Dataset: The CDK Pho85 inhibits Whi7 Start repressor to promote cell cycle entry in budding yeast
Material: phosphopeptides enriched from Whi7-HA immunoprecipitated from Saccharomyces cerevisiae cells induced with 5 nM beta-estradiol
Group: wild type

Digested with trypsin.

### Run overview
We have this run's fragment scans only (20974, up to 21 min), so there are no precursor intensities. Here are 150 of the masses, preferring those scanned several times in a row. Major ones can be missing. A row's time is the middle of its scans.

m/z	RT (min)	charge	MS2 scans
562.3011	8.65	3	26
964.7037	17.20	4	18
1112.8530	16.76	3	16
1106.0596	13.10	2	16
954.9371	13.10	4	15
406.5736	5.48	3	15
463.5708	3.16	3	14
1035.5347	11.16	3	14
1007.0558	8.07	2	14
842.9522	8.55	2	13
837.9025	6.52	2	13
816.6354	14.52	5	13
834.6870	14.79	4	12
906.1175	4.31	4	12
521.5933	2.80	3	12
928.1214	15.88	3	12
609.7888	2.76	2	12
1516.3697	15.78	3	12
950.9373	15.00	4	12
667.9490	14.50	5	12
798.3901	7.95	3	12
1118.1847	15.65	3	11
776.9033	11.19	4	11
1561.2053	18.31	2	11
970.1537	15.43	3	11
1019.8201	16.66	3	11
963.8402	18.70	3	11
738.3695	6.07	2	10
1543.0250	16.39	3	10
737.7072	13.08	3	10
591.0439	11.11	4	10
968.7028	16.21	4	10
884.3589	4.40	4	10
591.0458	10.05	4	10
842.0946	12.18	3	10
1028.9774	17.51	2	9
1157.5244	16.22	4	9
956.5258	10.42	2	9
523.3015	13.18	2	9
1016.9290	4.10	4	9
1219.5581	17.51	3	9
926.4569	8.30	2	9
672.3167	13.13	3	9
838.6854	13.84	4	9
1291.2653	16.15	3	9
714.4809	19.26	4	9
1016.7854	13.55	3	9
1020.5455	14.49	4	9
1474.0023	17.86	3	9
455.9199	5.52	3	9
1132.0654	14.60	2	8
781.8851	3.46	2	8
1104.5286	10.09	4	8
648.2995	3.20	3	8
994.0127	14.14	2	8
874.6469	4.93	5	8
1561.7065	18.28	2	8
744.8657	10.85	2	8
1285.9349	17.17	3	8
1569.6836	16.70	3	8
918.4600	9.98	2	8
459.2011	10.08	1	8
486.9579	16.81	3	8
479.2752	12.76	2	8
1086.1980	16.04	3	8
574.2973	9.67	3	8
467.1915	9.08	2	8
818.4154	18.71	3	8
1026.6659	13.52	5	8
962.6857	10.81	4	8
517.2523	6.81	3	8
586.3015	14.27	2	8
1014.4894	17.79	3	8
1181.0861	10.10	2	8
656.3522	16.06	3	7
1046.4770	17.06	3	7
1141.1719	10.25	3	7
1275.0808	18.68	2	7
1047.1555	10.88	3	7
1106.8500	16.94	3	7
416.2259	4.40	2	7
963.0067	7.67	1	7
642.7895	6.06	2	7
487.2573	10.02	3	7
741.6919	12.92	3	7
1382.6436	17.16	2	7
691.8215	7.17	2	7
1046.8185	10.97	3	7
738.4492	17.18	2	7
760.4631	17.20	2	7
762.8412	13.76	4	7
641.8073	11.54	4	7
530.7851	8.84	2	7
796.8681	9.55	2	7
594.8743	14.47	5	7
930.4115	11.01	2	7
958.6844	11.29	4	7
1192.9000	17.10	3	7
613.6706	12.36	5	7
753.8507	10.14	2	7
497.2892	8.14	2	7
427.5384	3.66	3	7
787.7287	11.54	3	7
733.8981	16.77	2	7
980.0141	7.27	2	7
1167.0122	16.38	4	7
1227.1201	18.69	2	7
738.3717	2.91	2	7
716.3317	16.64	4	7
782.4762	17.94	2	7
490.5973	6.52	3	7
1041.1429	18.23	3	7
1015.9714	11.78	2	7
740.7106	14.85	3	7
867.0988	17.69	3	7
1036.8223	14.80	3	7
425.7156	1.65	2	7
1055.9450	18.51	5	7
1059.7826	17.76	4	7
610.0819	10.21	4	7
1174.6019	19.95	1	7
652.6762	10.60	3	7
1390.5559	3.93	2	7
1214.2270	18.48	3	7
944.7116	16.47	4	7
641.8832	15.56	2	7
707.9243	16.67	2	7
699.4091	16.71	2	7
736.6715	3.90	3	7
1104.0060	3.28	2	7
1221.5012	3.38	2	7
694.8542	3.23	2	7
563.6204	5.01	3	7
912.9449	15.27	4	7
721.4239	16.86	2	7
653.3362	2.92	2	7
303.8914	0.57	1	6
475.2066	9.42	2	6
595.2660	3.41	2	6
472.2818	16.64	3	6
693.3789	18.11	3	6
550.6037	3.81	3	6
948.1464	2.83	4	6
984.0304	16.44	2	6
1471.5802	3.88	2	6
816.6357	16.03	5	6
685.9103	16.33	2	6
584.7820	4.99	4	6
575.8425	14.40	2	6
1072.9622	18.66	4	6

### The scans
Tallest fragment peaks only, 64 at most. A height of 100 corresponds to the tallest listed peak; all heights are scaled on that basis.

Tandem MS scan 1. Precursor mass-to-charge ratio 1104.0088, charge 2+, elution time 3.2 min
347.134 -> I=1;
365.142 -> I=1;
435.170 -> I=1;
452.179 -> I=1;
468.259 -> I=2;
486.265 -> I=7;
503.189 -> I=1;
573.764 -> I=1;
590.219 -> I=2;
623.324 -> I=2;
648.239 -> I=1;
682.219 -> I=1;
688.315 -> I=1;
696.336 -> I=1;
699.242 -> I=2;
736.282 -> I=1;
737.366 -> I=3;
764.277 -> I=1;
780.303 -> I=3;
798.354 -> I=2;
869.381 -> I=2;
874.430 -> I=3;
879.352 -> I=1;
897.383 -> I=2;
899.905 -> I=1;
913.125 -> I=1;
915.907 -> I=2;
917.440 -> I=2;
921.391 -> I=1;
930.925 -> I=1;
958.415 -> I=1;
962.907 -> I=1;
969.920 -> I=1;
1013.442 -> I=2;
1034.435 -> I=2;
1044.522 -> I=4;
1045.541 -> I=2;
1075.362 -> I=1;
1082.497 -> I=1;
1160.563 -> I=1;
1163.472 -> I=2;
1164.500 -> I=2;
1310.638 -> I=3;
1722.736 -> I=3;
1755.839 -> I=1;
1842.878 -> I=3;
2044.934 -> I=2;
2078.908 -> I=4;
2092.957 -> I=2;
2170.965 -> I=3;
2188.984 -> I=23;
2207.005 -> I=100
Peak assignments: y_4 at 486.265, y_5 at 623.324, y_6 at 737.366, y_7 at 874.430, y_9 at 1044.522, y_11 at 1310.638, y_15 at 1755.839, y_16 at 1842.878, y_18 at 2092.957, b_3 at 365.142, b_4 at 452.179, b_6 at 699.242, b_8 at 897.383, b_9 at 1034.435, b_10 at 1163.472, y_4-H2O at 468.259, y_12-H2O^2 at 696.336, b_3-H2O at 347.134, b_6-NH3 at 682.219, b_7-H2O at 780.303, b_8-H2O at 879.352, b_16-NH3^2 at 921.391, a_8 at 869.381, prec at 2207.005
Proposed peptides:
1) NSYSC[+57.0215]SVVHEGLHNHHTTK (firm, 99%)

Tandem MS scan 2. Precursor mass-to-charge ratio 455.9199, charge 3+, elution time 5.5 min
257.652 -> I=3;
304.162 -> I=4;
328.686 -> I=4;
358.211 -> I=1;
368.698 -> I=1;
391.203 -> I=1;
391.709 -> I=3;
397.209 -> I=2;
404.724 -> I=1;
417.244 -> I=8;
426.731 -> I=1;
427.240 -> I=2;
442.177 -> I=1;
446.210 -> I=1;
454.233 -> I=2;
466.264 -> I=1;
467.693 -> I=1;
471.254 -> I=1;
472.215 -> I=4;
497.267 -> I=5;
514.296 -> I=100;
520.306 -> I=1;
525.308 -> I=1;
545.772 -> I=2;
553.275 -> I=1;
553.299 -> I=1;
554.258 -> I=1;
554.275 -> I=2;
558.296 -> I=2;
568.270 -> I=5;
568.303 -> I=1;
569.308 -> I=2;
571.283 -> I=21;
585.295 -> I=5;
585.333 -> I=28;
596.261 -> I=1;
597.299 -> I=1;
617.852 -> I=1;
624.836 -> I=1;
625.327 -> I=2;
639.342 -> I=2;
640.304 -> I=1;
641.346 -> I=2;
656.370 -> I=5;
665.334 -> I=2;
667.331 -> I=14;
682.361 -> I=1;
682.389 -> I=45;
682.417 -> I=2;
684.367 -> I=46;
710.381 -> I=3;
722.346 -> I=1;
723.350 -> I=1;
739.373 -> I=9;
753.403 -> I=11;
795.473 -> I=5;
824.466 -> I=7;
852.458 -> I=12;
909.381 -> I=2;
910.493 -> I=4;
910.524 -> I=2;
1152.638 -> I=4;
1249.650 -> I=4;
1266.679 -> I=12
Peak assignments: y_2 at 304.162, y_3 at 417.244, y_4 at 514.296, y_4^2 at 257.652, y_5 at 585.333, y_6 at 682.389, y_7 at 795.473, y_8 at 910.493, y_10 at 1152.638, y_11 at 1266.679, b_5 at 571.283, b_6 at 684.367, b_8 at 852.458, b_8^2 at 426.731, y_4-NH3 at 497.267, y_5-NH3 at 568.303, y_11-NH3 at 1249.650, y_11-H2O^2 at 624.836, y_11-NH3^2 at 625.327, b_5-H2O at 553.275, b_5-NH3 at 554.258, b_6-NH3 at 667.331, a_6 at 656.370, a_8 at 824.466, internal DLPA at 397.209, internal NKDL at 471.254, internal NNKD at 472.215
Proposed peptides:
1) VNNKDLPAPIER (firm, 99%)

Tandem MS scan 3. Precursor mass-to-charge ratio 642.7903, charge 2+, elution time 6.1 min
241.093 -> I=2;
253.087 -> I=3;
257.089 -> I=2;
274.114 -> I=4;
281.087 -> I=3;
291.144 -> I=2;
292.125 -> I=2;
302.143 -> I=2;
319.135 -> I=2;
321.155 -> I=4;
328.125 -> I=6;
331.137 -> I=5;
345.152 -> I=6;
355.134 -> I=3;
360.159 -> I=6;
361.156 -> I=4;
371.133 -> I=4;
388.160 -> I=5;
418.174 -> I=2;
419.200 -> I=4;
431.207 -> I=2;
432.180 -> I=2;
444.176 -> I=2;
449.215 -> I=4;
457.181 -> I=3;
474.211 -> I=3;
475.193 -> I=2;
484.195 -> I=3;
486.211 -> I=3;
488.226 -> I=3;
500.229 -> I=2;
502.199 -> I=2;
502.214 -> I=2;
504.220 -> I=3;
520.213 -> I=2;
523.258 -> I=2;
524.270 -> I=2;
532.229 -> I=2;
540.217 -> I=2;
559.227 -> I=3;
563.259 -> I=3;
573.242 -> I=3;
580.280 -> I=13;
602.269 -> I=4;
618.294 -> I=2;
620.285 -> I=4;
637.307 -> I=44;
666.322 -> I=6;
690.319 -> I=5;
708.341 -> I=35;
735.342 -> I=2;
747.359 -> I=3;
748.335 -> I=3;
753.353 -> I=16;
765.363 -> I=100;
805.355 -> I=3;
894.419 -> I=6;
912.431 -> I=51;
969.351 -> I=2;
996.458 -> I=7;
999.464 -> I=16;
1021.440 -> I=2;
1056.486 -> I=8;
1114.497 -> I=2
Peak assignments: y_5 at 523.258, y_6 at 580.280, y_7 at 637.307, y_8 at 708.341, y_9 at 765.363, y_10 at 912.431, y_11 at 999.464, y_11^2 at 500.229, y_12 at 1056.486, b_7 at 520.213, y_3-NH3 at 302.143, y_4-NH3 at 449.215, y_6-NH3 at 563.259, y_7-NH3 at 620.285, y_9-H2O at 747.359, y_9-NH3 at 748.335, y_10-H2O at 894.419, b_6-H2O at 355.134, b_7-H2O at 502.199, b_8-H2O at 559.227
Proposed peptides:
1) GGGGGSFGAGGGFGSR (firm, 99%)
Protein: Keratin, type II cytoskeletal 1 (KRT1, P04264, Homo sapiens) (or a close relative), a common contaminant

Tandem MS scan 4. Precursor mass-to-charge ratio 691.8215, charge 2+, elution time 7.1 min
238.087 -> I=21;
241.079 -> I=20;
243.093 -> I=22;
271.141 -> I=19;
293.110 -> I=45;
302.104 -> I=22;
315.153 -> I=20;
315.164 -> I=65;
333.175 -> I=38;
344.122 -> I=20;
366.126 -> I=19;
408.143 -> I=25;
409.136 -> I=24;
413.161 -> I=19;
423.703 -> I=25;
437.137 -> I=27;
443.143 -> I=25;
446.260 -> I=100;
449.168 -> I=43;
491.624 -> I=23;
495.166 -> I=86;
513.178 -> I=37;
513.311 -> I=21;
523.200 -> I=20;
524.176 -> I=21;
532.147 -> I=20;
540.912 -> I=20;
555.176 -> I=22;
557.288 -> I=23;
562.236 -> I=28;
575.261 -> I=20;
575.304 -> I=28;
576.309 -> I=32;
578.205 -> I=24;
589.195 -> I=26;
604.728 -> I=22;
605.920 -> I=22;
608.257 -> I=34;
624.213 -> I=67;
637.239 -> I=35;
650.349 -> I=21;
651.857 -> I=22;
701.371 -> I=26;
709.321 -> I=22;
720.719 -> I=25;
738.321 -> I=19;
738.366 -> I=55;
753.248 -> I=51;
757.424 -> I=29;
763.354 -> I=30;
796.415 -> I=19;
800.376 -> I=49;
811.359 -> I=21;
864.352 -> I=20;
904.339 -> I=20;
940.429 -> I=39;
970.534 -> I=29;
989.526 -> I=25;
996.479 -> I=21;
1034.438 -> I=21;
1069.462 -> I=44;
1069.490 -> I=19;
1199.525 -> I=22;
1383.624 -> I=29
Peak assignments: y_3 at 333.175, y_4 at 446.260, y_5 at 575.304, y_6 at 738.366, y_8 at 940.429, y_9 at 1069.462, y_3-H2O at 315.164, y_5-H2O at 557.288
Proposed peptides:
1) ALEESN[+0.9840]YELEGK (firm, 98%)
Protein: Keratin, type I cytoskeletal 10 (KRT10, P13645, Homo sapiens) (or a close relative), a common contaminant

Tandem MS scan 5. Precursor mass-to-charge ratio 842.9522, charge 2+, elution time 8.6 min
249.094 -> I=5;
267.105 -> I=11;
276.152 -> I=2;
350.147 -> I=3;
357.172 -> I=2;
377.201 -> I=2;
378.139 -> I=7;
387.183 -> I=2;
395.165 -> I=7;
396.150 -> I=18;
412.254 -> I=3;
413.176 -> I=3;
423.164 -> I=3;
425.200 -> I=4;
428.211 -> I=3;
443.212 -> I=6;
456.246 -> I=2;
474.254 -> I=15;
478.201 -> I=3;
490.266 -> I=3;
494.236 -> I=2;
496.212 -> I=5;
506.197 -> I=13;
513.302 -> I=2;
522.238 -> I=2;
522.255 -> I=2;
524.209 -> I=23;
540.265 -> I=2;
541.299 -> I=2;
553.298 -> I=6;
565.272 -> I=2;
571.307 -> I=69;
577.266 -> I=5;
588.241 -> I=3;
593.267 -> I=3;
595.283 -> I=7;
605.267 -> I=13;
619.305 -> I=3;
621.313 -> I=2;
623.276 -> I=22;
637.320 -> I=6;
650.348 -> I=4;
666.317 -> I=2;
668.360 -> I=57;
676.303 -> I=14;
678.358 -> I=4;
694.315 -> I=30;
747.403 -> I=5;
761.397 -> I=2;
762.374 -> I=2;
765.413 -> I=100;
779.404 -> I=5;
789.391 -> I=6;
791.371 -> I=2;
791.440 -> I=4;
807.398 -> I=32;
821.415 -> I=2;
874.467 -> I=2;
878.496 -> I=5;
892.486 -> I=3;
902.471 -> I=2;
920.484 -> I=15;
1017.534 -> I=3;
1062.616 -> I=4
Peak assignments: y_2 at 276.152, y_3 at 377.201, y_4 at 474.254, y_5 at 571.307, y_6 at 668.360, y_7 at 765.413, y_8 at 878.496, y_10 at 1062.616, b_2 at 267.105, b_3 at 396.150, b_4 at 524.209, b_5 at 623.276, b_6 at 694.315, b_7 at 807.398, b_8 at 920.484, b_9 at 1017.534, y_4-H2O at 456.246, y_5-H2O at 553.298, y_6-H2O at 650.348, y_7-H2O at 747.403, b_3-H2O at 378.139, b_4-H2O at 506.197, b_5-H2O at 605.267, b_6-H2O at 676.303, b_7-H2O at 789.391, b_8-H2O at 902.471, a_4 at 496.212, a_5 at 595.283, a_6 at 666.317, a_7 at 779.404, a_8 at 892.486, internal HEQ at 395.165, internal QVAL at 412.254, internal PPTE at 425.200, internal EQVA at 428.211, internal PPPPT at 490.266, internal HEQV at 494.236, internal PPPTE at 522.255, internal PPPPTE at 619.305
Proposed peptides:
1) EHEQVALIPPPPTEK (firm, 99%)
Protein: Protein SRL3 (SRL3, P36167)

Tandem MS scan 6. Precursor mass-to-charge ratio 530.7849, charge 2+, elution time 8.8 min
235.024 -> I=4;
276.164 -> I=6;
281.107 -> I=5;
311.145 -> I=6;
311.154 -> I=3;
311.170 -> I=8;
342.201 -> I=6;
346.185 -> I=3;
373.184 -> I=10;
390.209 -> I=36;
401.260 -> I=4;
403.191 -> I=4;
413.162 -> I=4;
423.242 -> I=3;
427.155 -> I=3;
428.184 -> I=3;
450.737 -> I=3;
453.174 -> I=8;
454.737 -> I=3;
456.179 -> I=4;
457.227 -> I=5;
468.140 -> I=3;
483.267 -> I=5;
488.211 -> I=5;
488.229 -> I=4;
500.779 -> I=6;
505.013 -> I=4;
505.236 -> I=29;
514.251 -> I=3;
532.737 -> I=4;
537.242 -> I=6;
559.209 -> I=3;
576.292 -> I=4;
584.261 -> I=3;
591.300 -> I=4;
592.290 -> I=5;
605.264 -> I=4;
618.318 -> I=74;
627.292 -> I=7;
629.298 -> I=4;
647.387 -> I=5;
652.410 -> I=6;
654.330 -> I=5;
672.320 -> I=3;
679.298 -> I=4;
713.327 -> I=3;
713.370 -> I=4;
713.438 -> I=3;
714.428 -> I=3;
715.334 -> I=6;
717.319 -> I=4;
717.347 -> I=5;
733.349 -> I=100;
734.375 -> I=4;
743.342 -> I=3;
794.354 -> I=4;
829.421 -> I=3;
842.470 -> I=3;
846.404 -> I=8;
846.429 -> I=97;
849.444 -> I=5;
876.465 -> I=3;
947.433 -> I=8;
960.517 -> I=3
Peak assignments: y_2 at 276.164, y_3 at 390.209, y_4 at 505.236, y_5 at 618.318, y_6 at 733.349, y_7 at 846.429, y_3-NH3 at 373.184, y_4-NH3 at 488.211, y_6-H2O at 715.334, internal LLD at 342.201, internal LDID at 457.227
Proposed peptides:
1) TLLDIDNTR (firm, 99%)
Protein: Keratin, type I cytoskeletal 9 (KRT9, P35527, Homo sapiens) (or a close relative), a common contaminant

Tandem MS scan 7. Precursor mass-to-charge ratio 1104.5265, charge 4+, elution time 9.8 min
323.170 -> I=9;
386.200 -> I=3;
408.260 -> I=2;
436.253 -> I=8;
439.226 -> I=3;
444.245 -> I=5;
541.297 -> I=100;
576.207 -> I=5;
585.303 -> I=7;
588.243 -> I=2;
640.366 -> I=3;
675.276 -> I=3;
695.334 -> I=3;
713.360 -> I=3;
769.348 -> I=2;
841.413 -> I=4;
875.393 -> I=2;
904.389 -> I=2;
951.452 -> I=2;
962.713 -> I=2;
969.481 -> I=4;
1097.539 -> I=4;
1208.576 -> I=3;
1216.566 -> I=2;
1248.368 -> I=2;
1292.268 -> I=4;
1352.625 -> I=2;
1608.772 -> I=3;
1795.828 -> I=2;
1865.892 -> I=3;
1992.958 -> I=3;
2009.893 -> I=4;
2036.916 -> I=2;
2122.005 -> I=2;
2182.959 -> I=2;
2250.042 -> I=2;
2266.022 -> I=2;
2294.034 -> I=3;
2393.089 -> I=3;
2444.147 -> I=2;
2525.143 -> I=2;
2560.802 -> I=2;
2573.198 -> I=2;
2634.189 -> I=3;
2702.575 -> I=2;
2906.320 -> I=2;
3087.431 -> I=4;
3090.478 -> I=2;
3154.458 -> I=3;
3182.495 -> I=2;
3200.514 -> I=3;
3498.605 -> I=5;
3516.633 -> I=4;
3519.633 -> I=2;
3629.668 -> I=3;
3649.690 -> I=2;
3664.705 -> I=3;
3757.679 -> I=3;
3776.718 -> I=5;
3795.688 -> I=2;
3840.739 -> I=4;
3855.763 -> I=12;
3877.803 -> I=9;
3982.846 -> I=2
Peak assignments: y_4 at 444.245, y_5 at 541.297, y_6 at 640.366, b_5 at 386.200, b_7 at 585.303, b_8 at 713.360, b_9 at 841.413, b_10 at 969.481, b_11 at 1097.539, b_17 at 1865.892, b_19 at 2122.005, b_20 at 2250.042, b_27 at 3087.431, b_28 at 3200.514, b_31 at 3516.633, b_6-H2O at 439.226, b_8-H2O at 695.334, b_10-H2O at 951.452, b_12-NH3 at 1208.576, b_28-H2O at 3182.495, b_31-H2O at 3498.605, b_32-H2O at 3629.668, b_33-H2O at 3757.679, internal PPQ at 323.170, internal PPQI at 436.253
Proposed peptides:
1) AATAAAQQQQQQQQQQQQQQQQHQTQSISNDMQVPPQIS (good, 90%)
Protein: Cyclin-dependent kinases regulatory subunit (CKS1, P20486)

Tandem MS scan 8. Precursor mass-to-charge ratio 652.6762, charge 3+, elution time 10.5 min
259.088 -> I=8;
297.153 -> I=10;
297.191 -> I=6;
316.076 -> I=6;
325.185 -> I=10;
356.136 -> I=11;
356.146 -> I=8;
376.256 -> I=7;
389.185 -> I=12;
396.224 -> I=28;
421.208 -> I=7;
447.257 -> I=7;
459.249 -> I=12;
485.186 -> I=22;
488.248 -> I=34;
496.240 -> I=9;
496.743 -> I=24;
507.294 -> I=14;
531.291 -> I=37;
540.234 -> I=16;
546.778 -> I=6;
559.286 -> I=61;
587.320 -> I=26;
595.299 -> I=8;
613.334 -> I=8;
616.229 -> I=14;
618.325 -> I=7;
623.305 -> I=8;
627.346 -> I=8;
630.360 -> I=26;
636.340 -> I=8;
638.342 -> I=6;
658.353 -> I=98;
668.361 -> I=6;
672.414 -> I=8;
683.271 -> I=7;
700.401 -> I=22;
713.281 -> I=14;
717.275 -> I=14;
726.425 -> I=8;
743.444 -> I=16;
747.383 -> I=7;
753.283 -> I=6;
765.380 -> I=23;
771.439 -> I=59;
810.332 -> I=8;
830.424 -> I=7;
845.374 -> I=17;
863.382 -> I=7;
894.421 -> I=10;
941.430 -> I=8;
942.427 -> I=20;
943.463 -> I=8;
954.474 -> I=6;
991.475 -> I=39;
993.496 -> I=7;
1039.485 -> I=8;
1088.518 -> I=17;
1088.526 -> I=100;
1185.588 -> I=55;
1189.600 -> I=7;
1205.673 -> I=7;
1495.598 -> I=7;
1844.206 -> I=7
Peak assignments: y_3 at 376.256, y_4 at 507.294, y_5 at 636.340, y_6 at 765.380, y_7 at 894.421, y_8 at 991.475, y_8^2 at 496.240, y_9 at 1088.526, y_10 at 1185.588, b_3 at 297.153, b_4 at 396.224, b_5 at 559.286, b_6 at 658.353, b_7 at 771.439, y_5-H2O at 618.325, a_5 at 531.291, a_6 at 630.360, a_7 at 743.444, internal PQV at 325.185, internal PEE at 356.146, internal PPPE at 421.208, internal PEEE at 485.186, internal PQVY at 488.248, internal PQVYV at 587.320, internal PEEEM at 616.229, internal PQVYVL at 700.401, internal PPEEEM at 713.281, internal PEEEMT at 717.275
Proposed peptides:
1) APQVYVLPPPEEEMTKK (firm, 99%)

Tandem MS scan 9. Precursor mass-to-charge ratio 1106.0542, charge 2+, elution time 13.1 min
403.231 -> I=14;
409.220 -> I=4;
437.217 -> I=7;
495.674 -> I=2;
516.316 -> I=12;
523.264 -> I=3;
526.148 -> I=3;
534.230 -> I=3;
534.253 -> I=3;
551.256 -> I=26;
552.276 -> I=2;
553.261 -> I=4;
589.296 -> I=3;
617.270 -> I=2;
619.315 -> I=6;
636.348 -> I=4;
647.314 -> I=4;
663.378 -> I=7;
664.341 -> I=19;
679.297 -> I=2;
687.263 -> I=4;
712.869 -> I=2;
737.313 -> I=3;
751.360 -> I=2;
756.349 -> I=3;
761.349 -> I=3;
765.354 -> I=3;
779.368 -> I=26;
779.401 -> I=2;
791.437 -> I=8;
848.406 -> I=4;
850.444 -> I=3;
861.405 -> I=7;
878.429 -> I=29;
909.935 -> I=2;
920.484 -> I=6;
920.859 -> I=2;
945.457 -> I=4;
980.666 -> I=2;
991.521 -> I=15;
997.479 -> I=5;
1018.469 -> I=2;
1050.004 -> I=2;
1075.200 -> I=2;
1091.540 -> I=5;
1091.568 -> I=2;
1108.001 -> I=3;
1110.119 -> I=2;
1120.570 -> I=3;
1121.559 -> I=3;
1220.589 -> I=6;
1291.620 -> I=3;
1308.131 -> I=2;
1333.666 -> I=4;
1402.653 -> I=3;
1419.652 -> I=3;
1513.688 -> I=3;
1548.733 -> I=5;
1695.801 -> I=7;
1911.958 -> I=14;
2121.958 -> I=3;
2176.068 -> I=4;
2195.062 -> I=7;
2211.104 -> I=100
Peak assignments: y_4 at 403.231, y_5 at 516.316, y_6 at 663.378, y_7 at 791.437, y_8 at 920.484, y_10 at 1091.540, y_11 at 1220.589, y_12 at 1333.666, y_17 at 1911.958, b_4 at 437.217, b_5 at 551.256, b_6 at 664.341, b_7 at 779.368, b_8 at 878.429, b_9 at 991.521, b_10 at 1120.570, b_11^2 at 589.296, b_12 at 1291.620, b_14 at 1548.733, b_15 at 1695.801, b_15^2 at 848.406, b_18^2 at 997.479, b_5-NH3 at 534.230, b_6-NH3 at 647.314, b_7-H2O at 761.349, b_8-NH3 at 861.405, b_10-NH3^2 at 552.276, b_13-H2O at 1402.653, a_4 at 409.220, a_5 at 523.264, a_6 at 636.348, a_8 at 850.444, prec at 2211.104
Proposed peptides:
1) LGEHNIDVLEGNEQFINAAK (firm, 99%)
Protein: Trypsin (P00761, Sus scrofa), a common contaminant

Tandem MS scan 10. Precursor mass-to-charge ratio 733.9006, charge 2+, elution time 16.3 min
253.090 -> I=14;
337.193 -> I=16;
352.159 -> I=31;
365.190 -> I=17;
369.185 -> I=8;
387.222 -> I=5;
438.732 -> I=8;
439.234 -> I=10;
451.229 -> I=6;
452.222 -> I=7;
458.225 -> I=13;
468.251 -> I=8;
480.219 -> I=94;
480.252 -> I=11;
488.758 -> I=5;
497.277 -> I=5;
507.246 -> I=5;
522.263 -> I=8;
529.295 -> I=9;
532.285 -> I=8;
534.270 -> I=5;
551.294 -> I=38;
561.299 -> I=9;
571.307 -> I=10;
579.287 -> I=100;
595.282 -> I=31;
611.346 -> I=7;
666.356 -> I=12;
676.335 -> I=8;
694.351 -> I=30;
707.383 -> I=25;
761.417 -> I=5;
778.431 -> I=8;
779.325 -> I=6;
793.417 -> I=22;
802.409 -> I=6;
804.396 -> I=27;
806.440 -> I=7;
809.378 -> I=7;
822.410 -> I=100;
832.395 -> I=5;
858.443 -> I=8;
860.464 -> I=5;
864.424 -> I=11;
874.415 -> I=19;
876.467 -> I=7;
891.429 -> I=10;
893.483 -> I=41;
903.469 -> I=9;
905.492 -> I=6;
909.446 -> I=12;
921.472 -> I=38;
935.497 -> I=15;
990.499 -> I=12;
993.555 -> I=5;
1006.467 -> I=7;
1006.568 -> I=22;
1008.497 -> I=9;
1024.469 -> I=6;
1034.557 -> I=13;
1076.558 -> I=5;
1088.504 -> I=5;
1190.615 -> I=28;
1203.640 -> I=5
Peak assignments: b_4 at 365.190, b_5 at 480.219, b_6 at 579.287, b_7 at 707.383, b_8 at 822.410, b_9 at 921.472, b_10 at 1034.557, b_8-H2O at 804.396, b_9-H2O at 903.469, a_5 at 452.222, a_6 at 551.294, a_9 at 893.483, a_10 at 1006.568, internal HD at 253.090, internal VHD at 352.159, internal VHDV at 451.229, internal DVKD at 458.225, internal HDVK at 480.252
Proposed peptides:
1) GAVHDVKDVLDSVL (firm, 99%)
Protein: Dermcidin (DCD, P81605, Homo sapiens), a common contaminant

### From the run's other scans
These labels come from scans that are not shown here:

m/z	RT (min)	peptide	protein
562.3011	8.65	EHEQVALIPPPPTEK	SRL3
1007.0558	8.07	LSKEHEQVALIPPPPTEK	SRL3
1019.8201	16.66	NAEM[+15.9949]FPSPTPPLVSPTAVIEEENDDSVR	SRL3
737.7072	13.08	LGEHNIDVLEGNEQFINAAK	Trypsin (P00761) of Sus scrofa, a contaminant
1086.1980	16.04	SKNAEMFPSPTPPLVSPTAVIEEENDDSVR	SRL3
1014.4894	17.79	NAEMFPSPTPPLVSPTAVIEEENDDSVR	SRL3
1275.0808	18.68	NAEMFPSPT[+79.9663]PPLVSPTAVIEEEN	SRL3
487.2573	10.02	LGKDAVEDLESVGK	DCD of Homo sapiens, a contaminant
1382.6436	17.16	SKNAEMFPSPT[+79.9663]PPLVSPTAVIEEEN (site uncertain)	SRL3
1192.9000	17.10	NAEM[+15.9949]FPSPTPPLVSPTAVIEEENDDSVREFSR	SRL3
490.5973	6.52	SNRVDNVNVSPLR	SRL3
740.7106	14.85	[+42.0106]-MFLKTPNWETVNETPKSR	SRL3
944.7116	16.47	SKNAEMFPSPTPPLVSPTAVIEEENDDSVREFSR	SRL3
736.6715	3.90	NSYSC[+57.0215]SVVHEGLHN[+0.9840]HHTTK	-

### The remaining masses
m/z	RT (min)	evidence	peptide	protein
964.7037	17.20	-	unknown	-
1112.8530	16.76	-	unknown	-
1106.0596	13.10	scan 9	LGEHNIDVLEGNEQFINAAK	Trypsin (P00761) of Sus scrofa, a contaminant
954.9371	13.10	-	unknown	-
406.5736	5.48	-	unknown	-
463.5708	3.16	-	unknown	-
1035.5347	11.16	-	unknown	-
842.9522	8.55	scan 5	EHEQVALIPPPPTEK	SRL3
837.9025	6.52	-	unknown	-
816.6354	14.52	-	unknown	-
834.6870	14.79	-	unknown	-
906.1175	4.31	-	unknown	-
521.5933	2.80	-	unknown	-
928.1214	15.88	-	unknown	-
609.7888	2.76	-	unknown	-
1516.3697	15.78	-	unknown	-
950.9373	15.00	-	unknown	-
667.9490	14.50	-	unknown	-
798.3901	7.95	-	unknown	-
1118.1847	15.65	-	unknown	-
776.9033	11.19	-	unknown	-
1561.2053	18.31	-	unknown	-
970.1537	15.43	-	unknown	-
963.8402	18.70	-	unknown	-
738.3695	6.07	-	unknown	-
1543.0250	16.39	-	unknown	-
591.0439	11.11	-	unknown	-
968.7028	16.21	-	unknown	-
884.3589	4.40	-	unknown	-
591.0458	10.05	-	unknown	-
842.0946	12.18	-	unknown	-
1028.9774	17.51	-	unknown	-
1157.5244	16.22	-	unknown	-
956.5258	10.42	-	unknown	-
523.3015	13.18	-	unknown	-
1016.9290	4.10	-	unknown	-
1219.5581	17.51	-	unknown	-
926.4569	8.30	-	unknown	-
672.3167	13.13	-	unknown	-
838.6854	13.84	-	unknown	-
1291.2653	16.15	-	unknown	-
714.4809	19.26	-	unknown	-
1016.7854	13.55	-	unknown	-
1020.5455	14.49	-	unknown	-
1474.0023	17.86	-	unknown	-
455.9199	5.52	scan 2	VNNKDLPAPIER	-
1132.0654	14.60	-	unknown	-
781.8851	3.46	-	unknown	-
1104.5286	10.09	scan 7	AATAAAQQQQQQQQQQQQQQQQHQTQSISNDMQVPPQIS	CKS1
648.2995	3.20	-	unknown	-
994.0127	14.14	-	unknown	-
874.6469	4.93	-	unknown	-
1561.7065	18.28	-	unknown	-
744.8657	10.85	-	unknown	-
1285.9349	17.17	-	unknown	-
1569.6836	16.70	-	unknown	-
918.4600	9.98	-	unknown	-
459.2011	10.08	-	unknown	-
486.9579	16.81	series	likely an ethoxylated polymer, in a series 44.026 Da apart in neutral mass	-
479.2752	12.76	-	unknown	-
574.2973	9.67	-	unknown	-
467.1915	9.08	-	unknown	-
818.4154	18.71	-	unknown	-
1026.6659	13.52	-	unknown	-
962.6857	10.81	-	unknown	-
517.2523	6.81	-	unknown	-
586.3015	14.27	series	likely an ethoxylated polymer, in a series 44.026 Da apart in neutral mass	-
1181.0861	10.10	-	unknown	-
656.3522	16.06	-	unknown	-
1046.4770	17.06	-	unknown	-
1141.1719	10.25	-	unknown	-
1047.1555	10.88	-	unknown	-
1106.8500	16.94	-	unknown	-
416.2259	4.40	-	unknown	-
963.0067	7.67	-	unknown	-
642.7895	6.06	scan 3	GGGGGSFGAGGGFGSR	KRT1 of Homo sapiens (or a close relative), a contaminant
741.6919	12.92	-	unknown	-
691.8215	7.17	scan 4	ALEESN[+0.9840]YELEGK	KRT10 of Homo sapiens (or a close relative), a contaminant
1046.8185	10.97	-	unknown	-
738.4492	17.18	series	likely an ethoxylated polymer, in a series 44.026 Da apart in neutral mass	-
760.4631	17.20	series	likely an ethoxylated polymer, in a series 44.026 Da apart in neutral mass	-
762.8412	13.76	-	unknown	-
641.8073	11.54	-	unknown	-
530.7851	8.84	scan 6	TLLDIDNTR	KRT9 of Homo sapiens (or a close relative), a contaminant
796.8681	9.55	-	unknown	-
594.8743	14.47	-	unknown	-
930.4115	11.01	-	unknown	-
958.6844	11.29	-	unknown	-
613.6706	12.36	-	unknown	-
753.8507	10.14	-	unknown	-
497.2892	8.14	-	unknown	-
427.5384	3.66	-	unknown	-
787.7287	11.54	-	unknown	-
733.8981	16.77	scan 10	GAVHDVKDVLDSVL	DCD of Homo sapiens, a contaminant
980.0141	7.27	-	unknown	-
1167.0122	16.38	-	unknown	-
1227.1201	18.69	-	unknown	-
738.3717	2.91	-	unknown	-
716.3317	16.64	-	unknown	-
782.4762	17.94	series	likely an ethoxylated polymer, in a series 44.026 Da apart in neutral mass	-
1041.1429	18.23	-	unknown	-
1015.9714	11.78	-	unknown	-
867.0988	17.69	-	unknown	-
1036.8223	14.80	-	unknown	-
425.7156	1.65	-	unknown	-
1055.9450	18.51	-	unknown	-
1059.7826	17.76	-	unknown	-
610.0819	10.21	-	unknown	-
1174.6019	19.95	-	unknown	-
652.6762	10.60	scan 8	APQVYVLPPPEEEMTKK	-
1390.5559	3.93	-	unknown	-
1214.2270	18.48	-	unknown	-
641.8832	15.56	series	likely an ethoxylated polymer, in a series 44.026 Da apart in neutral mass	-
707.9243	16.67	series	likely an ethoxylated polymer, in a series 44.026 Da apart in neutral mass	-
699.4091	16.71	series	likely an ethoxylated polymer, in a series 44.026 Da apart in neutral mass	-
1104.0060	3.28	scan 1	NSYSC[+57.0215]SVVHEGLHNHHTTK	-
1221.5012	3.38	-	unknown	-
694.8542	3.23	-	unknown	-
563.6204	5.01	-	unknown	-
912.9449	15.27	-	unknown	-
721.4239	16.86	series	likely an ethoxylated polymer, in a series 44.026 Da apart in neutral mass	-
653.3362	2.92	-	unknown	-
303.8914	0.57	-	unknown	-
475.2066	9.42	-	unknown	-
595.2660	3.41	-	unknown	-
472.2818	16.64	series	likely an ethoxylated polymer, in a series 44.026 Da apart in neutral mass	-
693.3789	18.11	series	likely an ethoxylated polymer, in a series 44.026 Da apart in neutral mass	-
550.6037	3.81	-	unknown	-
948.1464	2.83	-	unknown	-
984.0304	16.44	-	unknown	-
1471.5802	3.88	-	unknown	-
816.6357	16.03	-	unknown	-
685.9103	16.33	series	likely an ethoxylated polymer, in a series 44.026 Da apart in neutral mass	-
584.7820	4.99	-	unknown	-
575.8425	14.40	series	likely an ethoxylated polymer, in a series 44.026 Da apart in neutral mass	-
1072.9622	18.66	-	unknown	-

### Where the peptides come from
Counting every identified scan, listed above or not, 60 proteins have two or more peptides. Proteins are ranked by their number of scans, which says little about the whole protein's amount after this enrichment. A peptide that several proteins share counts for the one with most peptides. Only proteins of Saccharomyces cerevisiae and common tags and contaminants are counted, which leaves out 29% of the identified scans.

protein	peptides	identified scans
Protein SRL3 (SRL3, P36167)	48	644
Keratin, type I cytoskeletal 9 (KRT9, P35527, Homo sapiens), a common contaminant	69	155
Keratin, type II cytoskeletal 1 (KRT1, P04264, Homo sapiens), a common contaminant	65	132
Trypsin (P00761, Sus scrofa), a common contaminant	11	78
Dermcidin (DCD, P81605, Homo sapiens), a common contaminant	13	68
Hornerin (HRNR, Q86YZ3, Homo sapiens), a common contaminant	27	43
Regulatory protein SWI4 (SWI4, P25302)	15	40
Keratin, type I cytoskeletal 10 (KRT10, P13645, Homo sapiens), a common contaminant	23	39
Cyclin-dependent kinases regulatory subunit (CKS1, P20486)	3	29
Keratin, type II cytoskeletal 2 epidermal (KRT2, P35908, Homo sapiens), a common contaminant	20	27
General transcriptional corepressor CYC8 (CYC8, P14922)	11	26
Small ribosomal subunit protein uS11A (RPS14A, P06367) (or a close relative)	8	25
Large ribosomal subunit protein uL24B (RPL26B, P53221)	12	21
Desmoglein-1 (DSG1, Q02413, Homo sapiens), a common contaminant	14	20
General transcriptional corepressor TUP1 (TUP1, P16649)	9	17
Keratin, type II cytoskeletal 5 (KRT5, P13647, Homo sapiens), a common contaminant	9	15
Immunoglobulin G-binding protein G (spg, P06654, Streptococcus sp.), a common contaminant	8	15
Regulatory protein SWI6 (SWI6, P09959)	6	14
Large ribosomal subunit protein eL19A (RPL19A, P0CX82)	4	12
Large ribosomal subunit protein uL11A (RPL12A, P0CX53)	4	11
Small ribosomal subunit protein uS13A (RPS18A, P0CX55)	3	11
Elongation factor 1-alpha (TEF1, P02994)	4	10
Keratin, type I cytoskeletal 14 (KRT14, P02533, Homo sapiens), a common contaminant	8	9
Small ribosomal subunit protein uS10 (RPS20, P38701)	6	9
Transposon Ty1-DR6 Gag polyprotein (TY1A-DR6, P0CX70) (or a close relative)	4	9
Transcriptional regulatory protein SIN3 (SIN3, P22579)	2	9
Keratin, type II cytoskeletal 6A (KRT6A, P02538, Homo sapiens), a common contaminant	7	8
G1/S-specific cyclin CLN1 (CLN1, P20437)	4	8
Small ribosomal subunit protein eS17B (RPS17B, P14127) (or a close relative)	4	8
Suppressor protein STM1 (STM1, P39015)	4	8
Actin (ACT1, P60010)	6	7
Large ribosomal subunit protein eL13A (RPL13A, Q12690)	4	7
Small ribosomal subunit protein eS10A (RPS10A, Q08745)	4	7
Small ribosomal subunit protein eS6A (RPS6A, P0CX37)	3	7
Protein BMH1 (BMH1, P29311)	5	6
Heat shock protein SSA2 (SSA2, P10592)	5	6
ATP-dependent RNA helicase DED1 (DED1, P06634)	4	6
Small ribosomal subunit protein uS3 (RPS3, P05750)	2	6
Small ribosomal subunit protein eS21A (RPS21A, P0C0V8) (or a close relative)	2	6
Large ribosomal subunit protein eL22A (RPL22A, P05749)	3	5
Protein ZEO1 (ZEO1, Q08245)	3	5
Ubiquitin-ribosomal protein eS31 fusion protein (RPS31, P05759)	4	4
Large ribosomal subunit protein uL22A (RPL17A, P05740)	4	4
Filaggrin-2 (FLG2, Q5D862, Homo sapiens), a common contaminant	4	4
Large ribosomal subunit protein uL2B (RPL2B, P0CX46)	3	4
Superoxide dismutase [Cu-Zn] (SOD1, P00445)	3	4
Large ribosomal subunit protein uL16 (RPL10, P41805)	3	4
Small ribosomal subunit protein eS19A (RPS19A, P07280) (or a close relative)	3	4
Large ribosomal subunit protein eL36A (RPL36A, P05745) (or a close relative)	2	4
Large ribosomal subunit protein eL27A (RPL27A, P0C2H6) (or a close relative)	3	3
Enolase 2 (ENO2, P00925)	2	3
Import motor subunit, mitochondrial (SSC1, P0CS90)	2	3
Small ribosomal subunit protein uS14A (RPS29A, P41057) (or a close relative)	2	3
Nuclear localization sequence-binding protein (NSR1, P27476)	2	2
Small ribosomal subunit protein uS8A (RPS22A, P0C0W1) (or a close relative)	2	2
Phosphoglycerate mutase 1 (GPM1, P00950)	2	2
Small ribosomal subunit protein eS4B (RPS4B, P0CX36)	2	2
Small ribosomal subunit protein eS25A (RPS25A, Q3E792) (or a close relative)	2	2
Small ribosomal subunit protein eS28A (RPS28A, Q3E7X9) (or a close relative)	2	2
mRNA cap binding protein eIF-4F (TIF4631, A6ZUH3)	2	2